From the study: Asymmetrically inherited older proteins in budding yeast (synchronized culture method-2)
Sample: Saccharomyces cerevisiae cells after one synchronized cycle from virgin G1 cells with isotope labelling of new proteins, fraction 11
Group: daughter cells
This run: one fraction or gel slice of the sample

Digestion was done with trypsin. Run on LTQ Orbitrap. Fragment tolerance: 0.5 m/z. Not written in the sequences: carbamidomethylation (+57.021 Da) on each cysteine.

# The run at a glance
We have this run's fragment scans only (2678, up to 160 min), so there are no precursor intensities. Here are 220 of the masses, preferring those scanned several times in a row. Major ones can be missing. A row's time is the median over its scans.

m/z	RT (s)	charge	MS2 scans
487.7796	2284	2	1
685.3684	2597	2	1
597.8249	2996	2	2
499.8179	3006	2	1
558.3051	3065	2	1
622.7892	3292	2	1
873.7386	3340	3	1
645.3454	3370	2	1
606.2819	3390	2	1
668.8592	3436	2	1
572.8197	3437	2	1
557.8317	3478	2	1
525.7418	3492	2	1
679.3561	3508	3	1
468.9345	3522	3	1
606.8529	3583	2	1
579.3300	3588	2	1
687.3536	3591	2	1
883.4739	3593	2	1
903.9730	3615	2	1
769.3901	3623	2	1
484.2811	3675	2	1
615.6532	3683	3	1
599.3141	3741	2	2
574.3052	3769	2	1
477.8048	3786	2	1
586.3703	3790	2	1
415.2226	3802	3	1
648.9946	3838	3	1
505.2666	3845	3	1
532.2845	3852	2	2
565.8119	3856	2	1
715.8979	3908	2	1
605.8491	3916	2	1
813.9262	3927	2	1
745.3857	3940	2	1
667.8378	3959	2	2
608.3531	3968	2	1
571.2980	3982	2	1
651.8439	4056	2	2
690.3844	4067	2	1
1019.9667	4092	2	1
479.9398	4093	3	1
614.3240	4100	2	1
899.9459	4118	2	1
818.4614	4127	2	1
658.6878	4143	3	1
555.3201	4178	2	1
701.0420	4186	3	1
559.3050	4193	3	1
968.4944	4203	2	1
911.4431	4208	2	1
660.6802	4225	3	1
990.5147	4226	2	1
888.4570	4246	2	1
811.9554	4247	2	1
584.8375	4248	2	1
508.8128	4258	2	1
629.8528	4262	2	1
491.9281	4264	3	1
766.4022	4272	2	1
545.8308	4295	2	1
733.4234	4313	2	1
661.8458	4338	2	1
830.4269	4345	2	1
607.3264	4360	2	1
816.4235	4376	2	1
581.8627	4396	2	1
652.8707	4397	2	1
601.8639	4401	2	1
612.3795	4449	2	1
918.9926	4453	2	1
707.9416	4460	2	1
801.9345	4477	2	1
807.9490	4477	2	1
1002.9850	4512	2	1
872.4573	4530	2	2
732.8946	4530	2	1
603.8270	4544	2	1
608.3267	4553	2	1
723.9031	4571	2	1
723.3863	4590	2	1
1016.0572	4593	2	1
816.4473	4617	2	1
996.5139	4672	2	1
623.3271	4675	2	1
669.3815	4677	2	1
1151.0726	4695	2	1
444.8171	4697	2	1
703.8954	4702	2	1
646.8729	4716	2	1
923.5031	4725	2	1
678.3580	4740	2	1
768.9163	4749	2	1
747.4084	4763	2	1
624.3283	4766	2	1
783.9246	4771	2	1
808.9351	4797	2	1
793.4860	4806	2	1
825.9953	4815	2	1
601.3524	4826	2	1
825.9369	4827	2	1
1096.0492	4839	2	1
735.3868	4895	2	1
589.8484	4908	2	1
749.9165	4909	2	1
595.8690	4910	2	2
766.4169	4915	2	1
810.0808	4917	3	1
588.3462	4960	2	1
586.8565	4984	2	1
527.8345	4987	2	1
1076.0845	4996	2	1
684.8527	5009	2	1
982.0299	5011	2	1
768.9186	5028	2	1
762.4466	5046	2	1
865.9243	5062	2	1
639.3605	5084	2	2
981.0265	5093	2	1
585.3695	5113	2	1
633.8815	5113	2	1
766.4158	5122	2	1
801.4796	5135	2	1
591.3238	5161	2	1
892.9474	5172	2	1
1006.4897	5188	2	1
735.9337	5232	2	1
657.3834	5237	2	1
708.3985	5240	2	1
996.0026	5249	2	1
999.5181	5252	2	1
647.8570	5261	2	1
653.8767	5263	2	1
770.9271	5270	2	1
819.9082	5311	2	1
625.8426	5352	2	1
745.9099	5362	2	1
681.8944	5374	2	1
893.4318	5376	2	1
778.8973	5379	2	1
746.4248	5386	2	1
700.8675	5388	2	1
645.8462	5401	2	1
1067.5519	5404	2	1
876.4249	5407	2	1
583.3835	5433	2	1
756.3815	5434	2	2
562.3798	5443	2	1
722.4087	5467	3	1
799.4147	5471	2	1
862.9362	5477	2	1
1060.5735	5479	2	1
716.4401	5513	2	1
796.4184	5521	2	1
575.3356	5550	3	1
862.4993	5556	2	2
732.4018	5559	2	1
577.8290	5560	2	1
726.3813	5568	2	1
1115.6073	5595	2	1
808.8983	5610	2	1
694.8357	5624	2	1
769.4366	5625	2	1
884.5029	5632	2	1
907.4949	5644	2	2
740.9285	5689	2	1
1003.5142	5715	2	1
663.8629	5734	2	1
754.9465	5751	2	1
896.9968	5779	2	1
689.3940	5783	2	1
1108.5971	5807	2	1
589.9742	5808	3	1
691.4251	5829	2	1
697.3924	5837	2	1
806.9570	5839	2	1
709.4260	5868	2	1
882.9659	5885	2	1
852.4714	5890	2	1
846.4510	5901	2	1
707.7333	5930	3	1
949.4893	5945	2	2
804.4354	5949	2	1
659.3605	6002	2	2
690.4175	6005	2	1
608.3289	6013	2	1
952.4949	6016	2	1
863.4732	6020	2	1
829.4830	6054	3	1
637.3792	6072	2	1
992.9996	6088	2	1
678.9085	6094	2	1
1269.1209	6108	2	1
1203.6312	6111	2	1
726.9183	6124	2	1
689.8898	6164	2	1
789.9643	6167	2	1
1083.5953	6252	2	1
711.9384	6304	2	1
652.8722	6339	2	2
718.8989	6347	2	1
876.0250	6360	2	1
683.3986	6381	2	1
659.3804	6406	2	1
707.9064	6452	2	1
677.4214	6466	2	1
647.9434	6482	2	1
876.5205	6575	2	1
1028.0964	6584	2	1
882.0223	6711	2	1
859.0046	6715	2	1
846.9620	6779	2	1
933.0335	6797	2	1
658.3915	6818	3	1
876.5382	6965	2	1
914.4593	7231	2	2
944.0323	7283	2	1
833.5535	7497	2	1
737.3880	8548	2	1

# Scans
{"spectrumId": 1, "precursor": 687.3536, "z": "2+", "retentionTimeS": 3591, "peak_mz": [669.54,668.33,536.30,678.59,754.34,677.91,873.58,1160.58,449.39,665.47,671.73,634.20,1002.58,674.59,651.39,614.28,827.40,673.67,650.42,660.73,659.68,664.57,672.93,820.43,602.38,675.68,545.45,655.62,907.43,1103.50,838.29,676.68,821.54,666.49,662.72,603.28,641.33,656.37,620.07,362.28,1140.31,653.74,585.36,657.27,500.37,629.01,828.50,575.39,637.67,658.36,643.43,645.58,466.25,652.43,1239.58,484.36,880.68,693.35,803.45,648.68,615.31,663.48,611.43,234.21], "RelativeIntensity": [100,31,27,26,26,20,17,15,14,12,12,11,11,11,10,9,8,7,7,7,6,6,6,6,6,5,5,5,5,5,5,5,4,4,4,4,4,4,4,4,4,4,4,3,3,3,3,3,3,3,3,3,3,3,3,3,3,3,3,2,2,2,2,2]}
Sequence: VNGTELAFSSQSK(+6)
Match confidence: almost certain, 98%
Not ruled out: nothing close
Protein: Clustered mitochondria protein 1 (CLU1, Q03690)
Fragment matches:
* 484.36 = b5-NH3
* 614.28 = b6
* 615.31 = b6 M+1
* 668.33 = b7-NH3
* 678.59 = p-H2O++
* 873.58 = y8
* 1002.58 = y9
* 1103.50 = y10
* 1160.58 = y11

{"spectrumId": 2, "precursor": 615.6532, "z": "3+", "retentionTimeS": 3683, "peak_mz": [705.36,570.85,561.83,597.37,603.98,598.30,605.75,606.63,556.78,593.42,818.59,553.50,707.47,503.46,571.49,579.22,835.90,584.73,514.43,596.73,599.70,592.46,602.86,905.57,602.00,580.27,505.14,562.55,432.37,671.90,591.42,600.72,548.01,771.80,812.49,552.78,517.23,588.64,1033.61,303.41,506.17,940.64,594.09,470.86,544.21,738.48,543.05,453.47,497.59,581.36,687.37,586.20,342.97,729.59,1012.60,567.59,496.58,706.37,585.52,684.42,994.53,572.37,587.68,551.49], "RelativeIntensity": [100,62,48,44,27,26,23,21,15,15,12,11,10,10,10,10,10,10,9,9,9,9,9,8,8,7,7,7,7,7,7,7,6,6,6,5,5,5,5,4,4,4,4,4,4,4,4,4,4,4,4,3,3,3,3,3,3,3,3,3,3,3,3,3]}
Sequence: KQISNLQQSISDAEQR
Match confidence: almost certain, 99%
Not ruled out: nothing close
Protein: Keratin, type II cytoskeletal 1 (KRT1, P04264, Homo sapiens) (or a close relative), a common contaminant
Fragment matches:
* 303.41 = y2
* 432.37 = y3
* 453.47 = y8++
* 470.86 = b8++
* 503.46 = y4
* 514.43 = b9++
* 553.50 = b5-H2O
* 561.83 = b10-H2O++
* 570.85 = b10++
* 571.49 = b5
* 572.37 = b5 M+1
* 605.75 = b11-H2O++
* 684.42 = b6
* 705.36 = y6
* 706.37 = y6 M+1
* 707.47 = b13++
* 738.48 = y13++
* 812.49 = b7
* 818.59 = y7
* 835.90 = b15++
* 905.57 = y8
* 940.64 = b8
* 1033.61 = y9

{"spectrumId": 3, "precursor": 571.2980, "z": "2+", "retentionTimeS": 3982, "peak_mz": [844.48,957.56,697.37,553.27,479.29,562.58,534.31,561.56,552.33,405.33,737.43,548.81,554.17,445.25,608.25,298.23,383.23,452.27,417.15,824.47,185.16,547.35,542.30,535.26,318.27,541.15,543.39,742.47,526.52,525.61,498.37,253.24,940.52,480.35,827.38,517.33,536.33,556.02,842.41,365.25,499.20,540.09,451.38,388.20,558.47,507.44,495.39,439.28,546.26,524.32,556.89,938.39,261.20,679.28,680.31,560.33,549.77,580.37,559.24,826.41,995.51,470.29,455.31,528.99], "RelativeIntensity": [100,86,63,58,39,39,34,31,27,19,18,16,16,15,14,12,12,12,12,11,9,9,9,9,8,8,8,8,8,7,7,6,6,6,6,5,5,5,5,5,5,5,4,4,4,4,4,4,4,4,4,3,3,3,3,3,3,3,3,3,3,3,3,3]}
Sequence: AIIFYESNGK
Match confidence: almost certain, 99%
Not ruled out: nothing close
Protein: Alcohol dehydrogenase 2 (ADH2, P00331)
Fragment matches:
* 185.16 = b2
* 298.23 = b3
* 318.27 = y3
* 388.20 = y4-NH3
* 405.33 = y4
* 445.25 = b4
* 479.29 = y8++
* 517.33 = y5-NH3
* 534.31 = y5
* 535.26 = y5 M+1
* 562.58 = p-H2O++
* 580.37 = a5
* 608.25 = b5
* 679.28 = y6-H2O
* 697.37 = y6
* 737.43 = b6
* 824.47 = b7
* 826.41 = y7-H2O
* 827.38 = y7-NH3
* 844.48 = y7
* 938.39 = b8
* 940.52 = y8-NH3
* 957.56 = y8
* 995.51 = b9

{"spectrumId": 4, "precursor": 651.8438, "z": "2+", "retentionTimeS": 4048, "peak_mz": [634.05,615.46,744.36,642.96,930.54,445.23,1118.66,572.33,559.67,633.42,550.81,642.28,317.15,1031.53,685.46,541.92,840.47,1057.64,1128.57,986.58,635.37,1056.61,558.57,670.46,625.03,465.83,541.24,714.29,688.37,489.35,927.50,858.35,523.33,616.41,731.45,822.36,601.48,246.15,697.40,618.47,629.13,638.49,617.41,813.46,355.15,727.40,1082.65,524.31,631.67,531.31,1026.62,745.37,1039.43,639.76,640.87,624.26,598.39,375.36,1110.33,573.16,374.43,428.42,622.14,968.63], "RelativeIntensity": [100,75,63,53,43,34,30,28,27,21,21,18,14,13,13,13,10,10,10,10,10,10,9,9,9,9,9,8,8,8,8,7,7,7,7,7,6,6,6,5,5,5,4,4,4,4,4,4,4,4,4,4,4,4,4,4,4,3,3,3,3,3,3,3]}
Sequence: IASTWEGIQAAR
Match confidence: almost certain, 99%
Not ruled out: nothing close
Protein: Transaldolase NQM1 (NQM1, P53228)
Fragment matches:
* 246.15 = y2
* 317.15 = y3
* 355.15 = b4-H2O
* 428.42 = y4-NH3
* 445.23 = y4
* 465.83 = y8++
* 531.31 = a5
* 541.24 = b5-H2O or y5-NH3
* 558.57 = y5
* 598.39 = y6-NH3
* 615.46 = y6
* 616.41 = y6 M+1
* 642.96 = p-H2O++
* 670.46 = b6-H2O
* 688.37 = b6
* 744.36 = y7
* 840.47 = b8-H2O
* 858.35 = b8
* 930.54 = y8
* 968.63 = b9-H2O
* 986.58 = b9
* 1031.53 = y9
* 1057.64 = b10
* 1118.66 = y10
* 1128.57 = b11

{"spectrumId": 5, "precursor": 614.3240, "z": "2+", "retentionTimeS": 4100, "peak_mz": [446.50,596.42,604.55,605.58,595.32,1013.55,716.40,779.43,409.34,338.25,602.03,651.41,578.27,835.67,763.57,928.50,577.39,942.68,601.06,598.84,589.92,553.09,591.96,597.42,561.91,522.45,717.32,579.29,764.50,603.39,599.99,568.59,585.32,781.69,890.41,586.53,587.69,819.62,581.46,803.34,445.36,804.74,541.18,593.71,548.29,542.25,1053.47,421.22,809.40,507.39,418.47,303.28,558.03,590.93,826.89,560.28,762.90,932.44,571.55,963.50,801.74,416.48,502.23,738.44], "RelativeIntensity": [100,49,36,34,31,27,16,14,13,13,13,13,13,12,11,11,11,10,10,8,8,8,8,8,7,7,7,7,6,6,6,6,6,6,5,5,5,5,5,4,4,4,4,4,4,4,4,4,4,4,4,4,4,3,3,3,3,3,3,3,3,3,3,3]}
Sequence: LTAYQELAYR
Match confidence: almost certain, 99%
Not ruled out: nothing close
Protein: Nucleoporin NDC1 (NDC1, P32500)
Fragment matches:
* 338.25 = y2
* 409.34 = y3
* 421.22 = a4
* 522.45 = y4
* 560.28 = b5-NH3
* 577.39 = b5
* 651.41 = y5
* 779.43 = y6
* 819.62 = b7
* 942.68 = y7
* 1013.55 = y8

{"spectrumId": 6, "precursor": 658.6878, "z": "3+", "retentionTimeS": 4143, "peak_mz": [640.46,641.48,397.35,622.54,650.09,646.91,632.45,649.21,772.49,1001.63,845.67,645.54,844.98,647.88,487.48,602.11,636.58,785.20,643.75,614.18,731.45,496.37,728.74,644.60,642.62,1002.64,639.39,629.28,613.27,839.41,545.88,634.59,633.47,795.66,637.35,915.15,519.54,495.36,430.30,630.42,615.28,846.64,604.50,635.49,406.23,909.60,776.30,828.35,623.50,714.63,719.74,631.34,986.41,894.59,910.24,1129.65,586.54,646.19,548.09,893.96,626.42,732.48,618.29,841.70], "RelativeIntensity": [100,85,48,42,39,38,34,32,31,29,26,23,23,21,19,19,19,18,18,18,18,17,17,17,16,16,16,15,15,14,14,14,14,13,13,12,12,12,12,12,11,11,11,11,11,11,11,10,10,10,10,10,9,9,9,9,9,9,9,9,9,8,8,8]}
Sequence: RPIEFENDKNVLLMQK
Match confidence: almost certain, 99%
Not ruled out: nothing close
Protein: Citrate synthase 3, mitochondrial (CIT3, P43635)
Fragment matches:
* 406.23 = y3
* 487.48 = y8++
* 496.37 = b4
* 519.54 = y4
* 602.11 = y10++
* 622.54 = b10++
* 626.42 = b5-NH3
* 632.45 = y5
* 633.47 = y5 M+1
* 728.74 = b12++
* 731.45 = y6
* 732.48 = y6 M+1
* 772.49 = b6
* 785.20 = b13++
* 845.67 = y7
* 846.64 = y7 M+1
* 909.60 = y15++
* 1001.63 = b8
* 1002.64 = b8 M+1
* 1129.65 = b9

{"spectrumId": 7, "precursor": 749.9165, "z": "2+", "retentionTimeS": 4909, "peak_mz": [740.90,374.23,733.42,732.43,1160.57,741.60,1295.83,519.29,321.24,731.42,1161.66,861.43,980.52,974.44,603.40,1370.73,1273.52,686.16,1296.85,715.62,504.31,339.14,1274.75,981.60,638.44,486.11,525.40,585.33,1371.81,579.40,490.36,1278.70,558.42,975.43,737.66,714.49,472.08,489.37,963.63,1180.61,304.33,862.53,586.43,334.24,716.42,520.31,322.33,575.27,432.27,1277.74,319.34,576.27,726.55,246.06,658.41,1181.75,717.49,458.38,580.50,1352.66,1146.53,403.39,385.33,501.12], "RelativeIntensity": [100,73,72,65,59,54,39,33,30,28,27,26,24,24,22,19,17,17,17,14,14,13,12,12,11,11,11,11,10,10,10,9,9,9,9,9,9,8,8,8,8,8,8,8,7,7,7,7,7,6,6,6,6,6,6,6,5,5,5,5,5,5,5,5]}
Sequence: KPLWILNDSLDGK
Match confidence: almost certain, 99%
Not ruled out: nothing close
Protein: Transcriptional regulatory protein UME1 (UME1, Q03010)
Fragment matches:
* 319.34 = y3
* 321.24 = b3-H2O
* 339.14 = b3
* 432.27 = y4
* 519.29 = y5
* 520.31 = y5 M+1
* 525.40 = b4
* 638.44 = b5
* 686.16 = y12++
* 733.42 = b6-H2O
* 740.90 = p-H2O++
* 861.43 = y8
* 862.53 = y8 M+1
* 974.44 = y9
* 975.43 = y9 M+1
* 980.52 = b8
* 981.60 = b8 M+1
* 1160.57 = y10
* 1161.66 = y10 M+1
* 1180.61 = b10
* 1181.75 = b10 M+1
* 1273.52 = y11
* 1277.74 = b11-H2O
* 1278.70 = b11-NH3
* 1295.83 = b11
* 1296.85 = b11 M+1
* 1370.73 = y12
* 1371.81 = y12 M+1

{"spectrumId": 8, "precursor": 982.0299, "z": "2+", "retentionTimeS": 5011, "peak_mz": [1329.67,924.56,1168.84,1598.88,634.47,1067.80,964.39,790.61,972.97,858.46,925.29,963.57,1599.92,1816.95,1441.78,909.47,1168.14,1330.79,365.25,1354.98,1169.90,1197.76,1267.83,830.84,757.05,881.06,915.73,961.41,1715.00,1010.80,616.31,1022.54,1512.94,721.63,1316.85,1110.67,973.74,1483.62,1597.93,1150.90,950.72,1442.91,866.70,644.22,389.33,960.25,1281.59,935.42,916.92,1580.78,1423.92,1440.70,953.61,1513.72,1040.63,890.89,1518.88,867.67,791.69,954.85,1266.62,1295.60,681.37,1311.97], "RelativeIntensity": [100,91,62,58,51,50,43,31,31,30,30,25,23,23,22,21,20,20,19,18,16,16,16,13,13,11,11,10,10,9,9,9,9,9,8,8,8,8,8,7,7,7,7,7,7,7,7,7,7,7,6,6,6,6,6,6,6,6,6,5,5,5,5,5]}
Sequence: DSTFASSVTGTLR(+6)PGDLVK(+6)
Match confidence: almost certain, 99%
Not ruled out: nothing close
Protein: Probable metalloprotease ARX1 (ARX1, Q03862)
Fragment matches:
* 365.25 = y3
* 616.31 = y6-H2O
* 634.47 = y6
* 721.63 = y14++
* 757.05 = y15++
* 830.84 = y16++
* 881.06 = y17++
* 909.47 = y8
* 915.73 = y18-H2O++
* 924.56 = y18++
* 935.42 = b10-H2O
* 953.61 = b10
* 972.97 = p-H2O++
* 1010.80 = y9
* 1067.80 = y10
* 1150.90 = y11-H2O
* 1168.84 = y11
* 1169.90 = y11 M+1
* 1267.83 = y12
* 1329.67 = b13
* 1330.79 = b13 M+1
* 1354.98 = y13
* 1423.92 = y14-H2O
* 1441.78 = y14
* 1442.91 = y14 M+1
* 1483.62 = b15
* 1512.94 = y15
* 1580.78 = b16-H2O
* 1598.88 = b16
* 1599.92 = b16 M+1

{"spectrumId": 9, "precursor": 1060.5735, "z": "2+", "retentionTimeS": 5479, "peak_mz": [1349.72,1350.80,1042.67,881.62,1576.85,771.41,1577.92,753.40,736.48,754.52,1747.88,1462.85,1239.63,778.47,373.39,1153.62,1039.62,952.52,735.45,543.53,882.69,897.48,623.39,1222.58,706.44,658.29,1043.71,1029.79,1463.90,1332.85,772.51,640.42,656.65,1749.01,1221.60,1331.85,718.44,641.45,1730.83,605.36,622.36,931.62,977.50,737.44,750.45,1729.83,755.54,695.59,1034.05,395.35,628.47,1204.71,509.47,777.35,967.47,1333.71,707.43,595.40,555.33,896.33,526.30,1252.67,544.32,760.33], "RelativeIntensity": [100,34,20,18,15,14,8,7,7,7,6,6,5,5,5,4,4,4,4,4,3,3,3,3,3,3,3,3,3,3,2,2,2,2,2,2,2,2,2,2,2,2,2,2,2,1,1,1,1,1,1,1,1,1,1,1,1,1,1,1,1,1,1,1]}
Sequence: MPTTINIPVNSAPGALGLPEK
Match confidence: almost certain, 99%
Not ruled out: nothing close
Protein: Thiosulfate sulfurtransferase RDL2, mitochondrial (RDL2, Q08742)
Fragment matches:
* 373.39 = y3
* 640.42 = b6-H2O
* 658.29 = b6
* 753.40 = b7-H2O
* 771.41 = b7
* 772.51 = b7 M+1
* 881.62 = y9
* 882.69 = y9 M+1
* 952.52 = y10
* 1039.62 = y11
* 1153.62 = y12
* 1221.60 = b12-H2O
* 1222.58 = b12-NH3
* 1239.63 = b12
* 1331.85 = y14-H2O
* 1332.85 = y14-NH3
* 1333.71 = y14-NH3 M+1
* 1349.72 = y14
* 1350.80 = y14 M+1
* 1462.85 = y15
* 1463.90 = y15 M+1
* 1576.85 = y16
* 1747.88 = b18
* 1749.01 = b18 M+1

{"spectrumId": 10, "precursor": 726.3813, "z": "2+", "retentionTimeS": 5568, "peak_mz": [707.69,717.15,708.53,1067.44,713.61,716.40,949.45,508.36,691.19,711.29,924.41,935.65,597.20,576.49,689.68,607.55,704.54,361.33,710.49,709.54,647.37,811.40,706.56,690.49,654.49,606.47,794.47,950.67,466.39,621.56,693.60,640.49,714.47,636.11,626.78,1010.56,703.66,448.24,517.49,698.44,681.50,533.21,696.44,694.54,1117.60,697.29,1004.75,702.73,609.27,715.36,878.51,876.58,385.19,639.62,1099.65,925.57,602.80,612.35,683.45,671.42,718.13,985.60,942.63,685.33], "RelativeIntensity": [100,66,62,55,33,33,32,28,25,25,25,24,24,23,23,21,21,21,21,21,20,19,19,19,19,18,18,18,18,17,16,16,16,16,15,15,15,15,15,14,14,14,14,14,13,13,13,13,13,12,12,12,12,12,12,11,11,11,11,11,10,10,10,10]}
Sequence: GTLIGSEFAQLGMK
Match confidence: almost certain, 99%
Not ruled out: nothing close
Protein: Protein NBA1 (NBA1, Q08229)
Fragment matches:
* 385.19 = b4
* 448.24 = y4
* 576.49 = y5
* 647.37 = y6
* 717.15 = p-H2O++
* 794.47 = y7
* 876.58 = b9
* 1010.56 = y9
* 1067.44 = y10
* 1099.65 = b11-H2O
* 1117.60 = b11

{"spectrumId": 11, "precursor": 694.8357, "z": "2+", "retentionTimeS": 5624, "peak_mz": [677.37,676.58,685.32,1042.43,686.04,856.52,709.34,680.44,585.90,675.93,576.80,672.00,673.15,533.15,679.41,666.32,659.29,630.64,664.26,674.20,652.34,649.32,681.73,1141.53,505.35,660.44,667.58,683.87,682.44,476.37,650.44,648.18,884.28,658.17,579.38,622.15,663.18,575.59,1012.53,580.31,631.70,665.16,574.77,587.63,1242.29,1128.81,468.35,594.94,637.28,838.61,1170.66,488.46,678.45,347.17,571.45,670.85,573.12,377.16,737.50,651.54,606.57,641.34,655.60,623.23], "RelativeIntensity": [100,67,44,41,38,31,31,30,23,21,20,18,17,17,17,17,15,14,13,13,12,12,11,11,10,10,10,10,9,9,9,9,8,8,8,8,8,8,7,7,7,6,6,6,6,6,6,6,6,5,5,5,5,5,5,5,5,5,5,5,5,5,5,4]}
Sequence: AFQWFGFQETK
Match confidence: almost certain, 99%
Not ruled out: nothing close
Protein: Midasin (MDN1, Q12019)
Fragment matches:
* 347.17 = b3
* 377.16 = y3
* 505.35 = y4
* 533.15 = b4
* 576.80 = y9-H2O++
* 585.90 = y9++
* 652.34 = y5
* 659.29 = y10++
* 663.18 = b5-NH3
* 680.44 = b5
* 686.04 = p-H2O++
* 709.34 = y6
* 737.50 = b6
* 856.52 = y7
* 884.28 = b7
* 1012.53 = b8
* 1042.43 = y8
* 1141.53 = b9
* 1170.66 = y9

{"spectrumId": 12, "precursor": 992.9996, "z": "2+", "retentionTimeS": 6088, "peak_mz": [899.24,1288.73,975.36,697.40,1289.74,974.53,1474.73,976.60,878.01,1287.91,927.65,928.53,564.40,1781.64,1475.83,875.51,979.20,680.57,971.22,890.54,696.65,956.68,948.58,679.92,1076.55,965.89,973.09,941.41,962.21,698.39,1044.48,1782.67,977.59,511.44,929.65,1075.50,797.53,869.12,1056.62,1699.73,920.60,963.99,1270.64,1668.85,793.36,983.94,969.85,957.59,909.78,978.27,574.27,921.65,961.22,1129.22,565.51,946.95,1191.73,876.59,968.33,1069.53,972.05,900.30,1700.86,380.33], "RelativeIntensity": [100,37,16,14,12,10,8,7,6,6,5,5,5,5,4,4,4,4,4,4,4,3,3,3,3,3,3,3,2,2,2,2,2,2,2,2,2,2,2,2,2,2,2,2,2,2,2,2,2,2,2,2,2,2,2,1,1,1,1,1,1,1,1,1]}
Sequence: MGPPQWPFSTQYELIGK(+6)
Match confidence: almost certain, 99%
Not ruled out: nothing close
Protein: Altered inheritance of mitochondria protein 46, mitochondrial (AIM46, P38885)
Fragment matches:
* 511.44 = b5
* 697.40 = b6
* 698.39 = b6 M+1
* 899.24 = y15++
* 927.65 = y16++
* 941.41 = b8
* 1044.48 = y9
* 1288.73 = y11
* 1289.74 = y11 M+1
* 1474.73 = y12
* 1475.83 = y12 M+1

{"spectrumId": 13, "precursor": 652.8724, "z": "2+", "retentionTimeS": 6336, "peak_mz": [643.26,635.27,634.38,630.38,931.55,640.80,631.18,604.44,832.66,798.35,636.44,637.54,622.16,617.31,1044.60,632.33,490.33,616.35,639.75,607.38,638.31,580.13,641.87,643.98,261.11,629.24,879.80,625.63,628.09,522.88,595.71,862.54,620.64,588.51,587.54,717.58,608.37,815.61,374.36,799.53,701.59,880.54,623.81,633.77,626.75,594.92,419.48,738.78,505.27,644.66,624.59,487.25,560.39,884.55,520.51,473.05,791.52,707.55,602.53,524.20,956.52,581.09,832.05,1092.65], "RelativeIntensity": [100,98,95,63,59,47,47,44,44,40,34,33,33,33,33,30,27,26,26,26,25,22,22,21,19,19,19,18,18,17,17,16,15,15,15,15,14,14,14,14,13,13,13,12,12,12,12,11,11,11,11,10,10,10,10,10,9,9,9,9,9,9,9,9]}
Sequence: IFIVDINPFAR
Match confidence: almost certain, 99%
Not ruled out: nothing close
Protein: Translation initiation factor eIF2 assembly protein (CDC123, Q05791)
Fragment matches:
* 261.11 = b2
* 374.36 = b3
* 490.33 = y4
* 522.88 = y9++
* 560.39 = a5
* 588.51 = b5
* 604.44 = y5
* 643.98 = p-H2O++
* 701.59 = b6
* 717.58 = y6
* 815.61 = b7
* 832.66 = y7
* 884.55 = a8
* 931.55 = y8
* 1044.60 = y9

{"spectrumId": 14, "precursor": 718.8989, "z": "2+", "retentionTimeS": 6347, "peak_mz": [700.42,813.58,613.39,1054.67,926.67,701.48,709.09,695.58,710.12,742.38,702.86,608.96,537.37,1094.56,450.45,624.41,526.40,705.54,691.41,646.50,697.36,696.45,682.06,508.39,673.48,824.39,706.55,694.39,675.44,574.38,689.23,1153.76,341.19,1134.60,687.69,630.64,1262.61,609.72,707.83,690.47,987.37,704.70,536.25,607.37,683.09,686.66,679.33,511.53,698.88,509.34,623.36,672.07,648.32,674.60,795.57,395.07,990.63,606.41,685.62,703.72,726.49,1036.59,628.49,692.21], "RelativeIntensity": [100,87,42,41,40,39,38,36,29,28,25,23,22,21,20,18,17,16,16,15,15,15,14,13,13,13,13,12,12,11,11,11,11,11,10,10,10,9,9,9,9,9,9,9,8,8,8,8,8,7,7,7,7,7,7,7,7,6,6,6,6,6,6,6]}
Sequence: LGIVQIAEYFQR
Match confidence: almost certain, 99%
Not ruled out: nothing close
Protein: Protein MSN5 (MSN5, P52918)
Fragment matches:
* 450.45 = y3
* 511.53 = b5
* 606.41 = b6-H2O
* 607.37 = b6-NH3
* 613.39 = y4
* 624.41 = b6
* 695.58 = b7
* 696.45 = b7 M+1
* 742.38 = y5
* 795.57 = y6-H2O
* 813.58 = y6
* 926.67 = y7
* 1036.59 = y8-H2O
* 1054.67 = y8
* 1134.60 = b10
* 1153.76 = y9
* 1262.61 = b11

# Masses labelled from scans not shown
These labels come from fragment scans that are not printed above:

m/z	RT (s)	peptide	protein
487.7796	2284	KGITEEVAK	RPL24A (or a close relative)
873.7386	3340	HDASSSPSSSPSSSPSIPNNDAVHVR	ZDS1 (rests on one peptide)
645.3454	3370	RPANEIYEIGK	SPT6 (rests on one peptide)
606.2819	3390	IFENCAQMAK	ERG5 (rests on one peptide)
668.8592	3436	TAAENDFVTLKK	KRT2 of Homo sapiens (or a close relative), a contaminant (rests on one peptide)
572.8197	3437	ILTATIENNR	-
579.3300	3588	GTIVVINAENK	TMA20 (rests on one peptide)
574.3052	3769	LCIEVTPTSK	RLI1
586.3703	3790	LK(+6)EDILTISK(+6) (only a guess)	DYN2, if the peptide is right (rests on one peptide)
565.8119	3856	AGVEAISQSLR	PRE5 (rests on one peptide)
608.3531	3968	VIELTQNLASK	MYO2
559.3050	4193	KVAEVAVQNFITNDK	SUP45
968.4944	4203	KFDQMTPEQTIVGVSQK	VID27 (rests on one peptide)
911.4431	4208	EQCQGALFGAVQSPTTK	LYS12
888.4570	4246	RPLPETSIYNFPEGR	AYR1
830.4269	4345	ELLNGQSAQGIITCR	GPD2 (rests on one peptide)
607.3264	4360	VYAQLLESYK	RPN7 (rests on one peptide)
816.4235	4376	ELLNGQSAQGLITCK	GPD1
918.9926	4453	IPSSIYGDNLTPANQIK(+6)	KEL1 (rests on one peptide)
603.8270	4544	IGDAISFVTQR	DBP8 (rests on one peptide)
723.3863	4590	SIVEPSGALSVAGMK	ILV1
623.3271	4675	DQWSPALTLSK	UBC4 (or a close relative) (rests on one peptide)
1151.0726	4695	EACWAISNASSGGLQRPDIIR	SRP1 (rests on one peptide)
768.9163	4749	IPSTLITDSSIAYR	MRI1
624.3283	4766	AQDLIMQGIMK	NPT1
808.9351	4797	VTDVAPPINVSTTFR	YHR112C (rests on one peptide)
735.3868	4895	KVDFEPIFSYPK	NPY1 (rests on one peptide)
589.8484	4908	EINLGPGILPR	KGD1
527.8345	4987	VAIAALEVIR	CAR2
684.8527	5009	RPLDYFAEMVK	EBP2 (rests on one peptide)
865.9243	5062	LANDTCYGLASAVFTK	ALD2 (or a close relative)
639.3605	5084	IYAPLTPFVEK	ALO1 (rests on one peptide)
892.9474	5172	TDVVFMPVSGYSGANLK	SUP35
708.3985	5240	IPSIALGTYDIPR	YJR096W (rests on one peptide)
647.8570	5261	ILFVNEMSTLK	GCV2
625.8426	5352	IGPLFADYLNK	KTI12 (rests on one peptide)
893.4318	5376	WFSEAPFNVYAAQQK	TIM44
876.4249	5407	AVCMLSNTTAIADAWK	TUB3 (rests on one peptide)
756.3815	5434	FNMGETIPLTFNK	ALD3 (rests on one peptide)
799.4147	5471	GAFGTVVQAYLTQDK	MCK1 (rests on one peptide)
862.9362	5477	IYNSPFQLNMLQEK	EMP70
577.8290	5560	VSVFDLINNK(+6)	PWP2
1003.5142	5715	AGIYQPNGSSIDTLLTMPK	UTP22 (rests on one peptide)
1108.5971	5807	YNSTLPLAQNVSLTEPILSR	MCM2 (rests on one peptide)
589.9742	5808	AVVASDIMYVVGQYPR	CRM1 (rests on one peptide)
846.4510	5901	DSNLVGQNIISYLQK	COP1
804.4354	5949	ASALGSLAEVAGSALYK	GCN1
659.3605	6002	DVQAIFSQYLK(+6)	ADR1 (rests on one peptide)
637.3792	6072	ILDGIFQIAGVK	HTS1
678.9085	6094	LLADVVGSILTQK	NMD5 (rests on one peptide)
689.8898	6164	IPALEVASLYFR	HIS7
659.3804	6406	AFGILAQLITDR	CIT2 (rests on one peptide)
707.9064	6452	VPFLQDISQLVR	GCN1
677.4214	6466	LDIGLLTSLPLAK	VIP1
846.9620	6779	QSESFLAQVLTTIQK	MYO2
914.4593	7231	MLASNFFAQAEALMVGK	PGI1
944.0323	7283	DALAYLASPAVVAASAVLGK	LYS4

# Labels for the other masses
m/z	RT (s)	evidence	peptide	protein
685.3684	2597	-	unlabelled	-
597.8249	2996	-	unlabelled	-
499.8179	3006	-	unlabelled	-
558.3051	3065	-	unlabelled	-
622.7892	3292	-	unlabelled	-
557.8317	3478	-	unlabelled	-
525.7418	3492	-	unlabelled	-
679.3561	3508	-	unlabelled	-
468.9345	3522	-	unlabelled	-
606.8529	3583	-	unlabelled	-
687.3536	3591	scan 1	VNGTELAFSSQSK(+6)	CLU1
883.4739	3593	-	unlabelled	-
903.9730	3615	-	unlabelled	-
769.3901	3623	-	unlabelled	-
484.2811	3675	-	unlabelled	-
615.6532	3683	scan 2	KQISNLQQSISDAEQR	KRT1 of Homo sapiens (or a close relative), a contaminant
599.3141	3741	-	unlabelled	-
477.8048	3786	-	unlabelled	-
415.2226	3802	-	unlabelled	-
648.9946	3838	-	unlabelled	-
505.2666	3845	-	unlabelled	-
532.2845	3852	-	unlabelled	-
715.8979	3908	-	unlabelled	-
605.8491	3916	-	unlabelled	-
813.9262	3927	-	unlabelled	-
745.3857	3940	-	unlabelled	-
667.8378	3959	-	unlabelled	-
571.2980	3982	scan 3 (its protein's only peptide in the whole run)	AIIFYESNGK	ADH2 (rests on one peptide)
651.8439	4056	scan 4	IASTWEGIQAAR	NQM1
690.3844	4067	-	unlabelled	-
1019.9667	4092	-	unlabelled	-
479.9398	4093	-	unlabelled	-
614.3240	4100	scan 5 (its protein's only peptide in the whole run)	LTAYQELAYR	NDC1 (rests on one peptide)
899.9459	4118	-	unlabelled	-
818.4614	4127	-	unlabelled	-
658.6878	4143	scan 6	RPIEFENDKNVLLMQK	CIT3
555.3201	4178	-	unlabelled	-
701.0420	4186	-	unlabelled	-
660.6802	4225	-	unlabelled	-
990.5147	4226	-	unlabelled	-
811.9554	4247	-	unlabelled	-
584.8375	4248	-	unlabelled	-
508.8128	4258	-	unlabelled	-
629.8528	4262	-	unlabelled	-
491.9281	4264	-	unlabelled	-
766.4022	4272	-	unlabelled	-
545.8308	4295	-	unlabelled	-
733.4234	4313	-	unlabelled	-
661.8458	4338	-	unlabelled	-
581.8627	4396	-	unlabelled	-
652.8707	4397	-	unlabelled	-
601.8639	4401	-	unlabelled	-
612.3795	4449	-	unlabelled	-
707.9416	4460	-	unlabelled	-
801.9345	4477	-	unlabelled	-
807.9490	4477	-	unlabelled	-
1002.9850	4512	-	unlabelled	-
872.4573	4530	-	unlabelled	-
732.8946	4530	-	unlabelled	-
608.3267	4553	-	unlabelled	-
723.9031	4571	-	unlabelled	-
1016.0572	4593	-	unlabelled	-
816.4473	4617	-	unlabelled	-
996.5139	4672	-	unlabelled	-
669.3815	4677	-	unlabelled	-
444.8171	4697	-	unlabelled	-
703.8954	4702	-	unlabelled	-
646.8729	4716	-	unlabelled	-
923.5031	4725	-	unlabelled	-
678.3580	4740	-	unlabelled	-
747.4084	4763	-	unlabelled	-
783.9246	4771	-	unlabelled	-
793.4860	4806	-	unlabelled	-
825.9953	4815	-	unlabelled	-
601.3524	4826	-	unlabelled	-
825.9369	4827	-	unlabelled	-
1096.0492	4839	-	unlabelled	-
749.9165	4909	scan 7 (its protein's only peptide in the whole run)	KPLWILNDSLDGK	UME1 (rests on one peptide)
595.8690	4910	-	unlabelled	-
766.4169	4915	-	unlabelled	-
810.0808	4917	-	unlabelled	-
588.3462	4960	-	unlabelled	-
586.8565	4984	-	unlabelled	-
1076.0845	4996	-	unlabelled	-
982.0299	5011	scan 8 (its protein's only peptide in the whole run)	DSTFASSVTGTLR(+6)PGDLVK(+6)	ARX1 (rests on one peptide)
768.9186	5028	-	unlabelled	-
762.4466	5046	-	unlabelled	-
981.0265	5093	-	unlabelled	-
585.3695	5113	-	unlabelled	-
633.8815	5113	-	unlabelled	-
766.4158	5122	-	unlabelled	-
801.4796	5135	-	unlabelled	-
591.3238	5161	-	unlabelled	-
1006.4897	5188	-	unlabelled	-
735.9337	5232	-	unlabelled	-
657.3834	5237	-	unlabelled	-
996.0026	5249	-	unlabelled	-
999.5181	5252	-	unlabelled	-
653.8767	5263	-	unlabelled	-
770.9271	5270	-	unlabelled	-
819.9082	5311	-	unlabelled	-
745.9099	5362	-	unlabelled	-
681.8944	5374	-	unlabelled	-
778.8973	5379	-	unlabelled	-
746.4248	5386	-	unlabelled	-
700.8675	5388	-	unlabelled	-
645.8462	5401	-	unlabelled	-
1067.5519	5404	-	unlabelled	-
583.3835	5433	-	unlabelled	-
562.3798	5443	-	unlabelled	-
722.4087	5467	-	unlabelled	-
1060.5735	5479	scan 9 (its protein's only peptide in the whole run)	MPTTINIPVNSAPGALGLPEK	RDL2 (rests on one peptide)
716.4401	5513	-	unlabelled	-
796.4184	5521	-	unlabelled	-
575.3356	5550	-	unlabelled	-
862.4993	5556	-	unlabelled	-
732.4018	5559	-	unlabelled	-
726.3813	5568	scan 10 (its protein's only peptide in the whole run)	GTLIGSEFAQLGMK	NBA1 (rests on one peptide)
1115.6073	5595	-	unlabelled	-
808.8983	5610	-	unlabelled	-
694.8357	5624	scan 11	AFQWFGFQETK	MDN1
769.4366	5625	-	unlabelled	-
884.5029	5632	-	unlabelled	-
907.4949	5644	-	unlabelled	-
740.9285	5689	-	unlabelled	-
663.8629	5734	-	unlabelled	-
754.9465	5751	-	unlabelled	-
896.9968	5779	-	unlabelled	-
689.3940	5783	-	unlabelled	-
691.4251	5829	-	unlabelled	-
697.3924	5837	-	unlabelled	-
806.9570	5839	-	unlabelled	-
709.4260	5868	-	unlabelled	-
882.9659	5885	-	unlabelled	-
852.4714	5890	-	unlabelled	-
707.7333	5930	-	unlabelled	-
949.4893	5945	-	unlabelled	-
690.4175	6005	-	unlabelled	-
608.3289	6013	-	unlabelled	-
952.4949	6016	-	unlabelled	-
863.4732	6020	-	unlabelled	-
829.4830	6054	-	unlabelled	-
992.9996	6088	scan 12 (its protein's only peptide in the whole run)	MGPPQWPFSTQYELIGK(+6)	AIM46 (rests on one peptide)
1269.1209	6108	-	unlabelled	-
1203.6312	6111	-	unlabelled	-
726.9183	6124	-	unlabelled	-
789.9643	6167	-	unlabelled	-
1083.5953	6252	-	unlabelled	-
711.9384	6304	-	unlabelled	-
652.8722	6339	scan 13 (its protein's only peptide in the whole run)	IFIVDINPFAR	CDC123 (rests on one peptide)
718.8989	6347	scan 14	LGIVQIAEYFQR	MSN5
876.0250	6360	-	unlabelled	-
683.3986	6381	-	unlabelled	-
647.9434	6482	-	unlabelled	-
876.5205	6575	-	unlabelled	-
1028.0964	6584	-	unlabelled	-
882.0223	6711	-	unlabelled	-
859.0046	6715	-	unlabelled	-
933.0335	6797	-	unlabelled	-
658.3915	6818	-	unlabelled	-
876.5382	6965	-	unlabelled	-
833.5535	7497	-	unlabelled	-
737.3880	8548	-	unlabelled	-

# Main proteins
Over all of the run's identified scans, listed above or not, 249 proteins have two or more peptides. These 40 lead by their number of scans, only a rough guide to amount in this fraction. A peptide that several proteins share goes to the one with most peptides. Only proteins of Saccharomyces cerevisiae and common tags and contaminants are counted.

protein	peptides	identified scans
Enolase 2 (ENO2, P00925) (or a close relative)	2	29
S-adenosylmethionine synthase 2 (SAM2, P19358) (or a close relative)	3	21
Pyruvate decarboxylase isozyme 1 (PDC1, P06169)	4	15
Multifunctional protein URA2 (URA2, P07259)	11	13
Ribosome-associated molecular chaperone SSB2 (SSB2, P40150)	5	12
Peroxiredoxin AHP1 (AHP1, P38013)	3	12
Acetyl-CoA carboxylase (ACC1, Q00955)	10	11
Elongation factor 2 (EFT1, P32324)	9	11
Pyruvate kinase 1 (CDC19, P00549)	8	11
Heat shock protein homolog SSE1 (SSE1, P32589)	4	11
Fatty acid synthase subunit alpha (FAS2, P19097)	10	10
Large ribosomal subunit protein uL14A (RPL23A, P0CX41)	2	10
Fructose-bisphosphate aldolase (FBA1, P14540)	5	9
Cystathionine beta-synthase (CYS4, P32582)	8	8
ATP synthase subunit beta, mitochondrial (ATP2, P00830)	8	8
Elongation factor 1-alpha (TEF1, P02994)	4	8
Heat shock protein 104 (HSP104, P31539)	7	7
Importin subunit beta-4 (KAP123, P40069)	7	7
Lysine--tRNA ligase, cytoplasmic (KRS1, P15180)	6	7
Ketol-acid reductoisomerase, mitochondrial (ILV5, P06168)	6	7
Glucose-6-phosphate isomerase (PGI1, P12709)	6	7
3-isopropylmalate dehydratase (LEU1, P07264)	5	7
Keratin, type II cytoskeletal 1 (KRT1, P04264, Homo sapiens), a common contaminant	5	7
Phosphoglycerate kinase (PGK1, P00560)	3	7
ATP-dependent 6-phosphofructokinase subunit alpha (PFK1, P16861)	6	6
Fatty acid synthase subunit beta (FAS1, P07149)	6	6
Protein SCP160 (SCP160, P06105)	6	6
Hexokinase-2 (HXK2, P04807)	4	6
Heat shock protein SSA1 (SSA1, P10591) (or a close relative)	5	5
eIF-2-alpha kinase activator GCN1 (GCN1, P33892)	5	5
ATP-dependent molecular chaperone HSC82 (HSC82, P15108) (or a close relative)	5	5
Keratin, type I cytoskeletal 10 (KRT10, P13645, Homo sapiens), a common contaminant	5	5
ATP synthase subunit alpha, mitochondrial (ATP1, P07251)	4	5
Alcohol dehydrogenase 1 (ADH1, P00330)	4	5
C-1-tetrahydrofolate synthase, cytoplasmic (ADE3, P07245)	4	5
Glucokinase-1 (GLK1, P17709)	4	5
ABC transporter ATP-binding protein ARB1 (ARB1, P40024)	4	5
Cell division control protein 48 (CDC48, P25694)	4	5
NADP-specific glutamate dehydrogenase 1 (GDH1, P07262)	4	5
Phosphoribosylformylglycinamidine synthase (ADE6, P38972)	4	5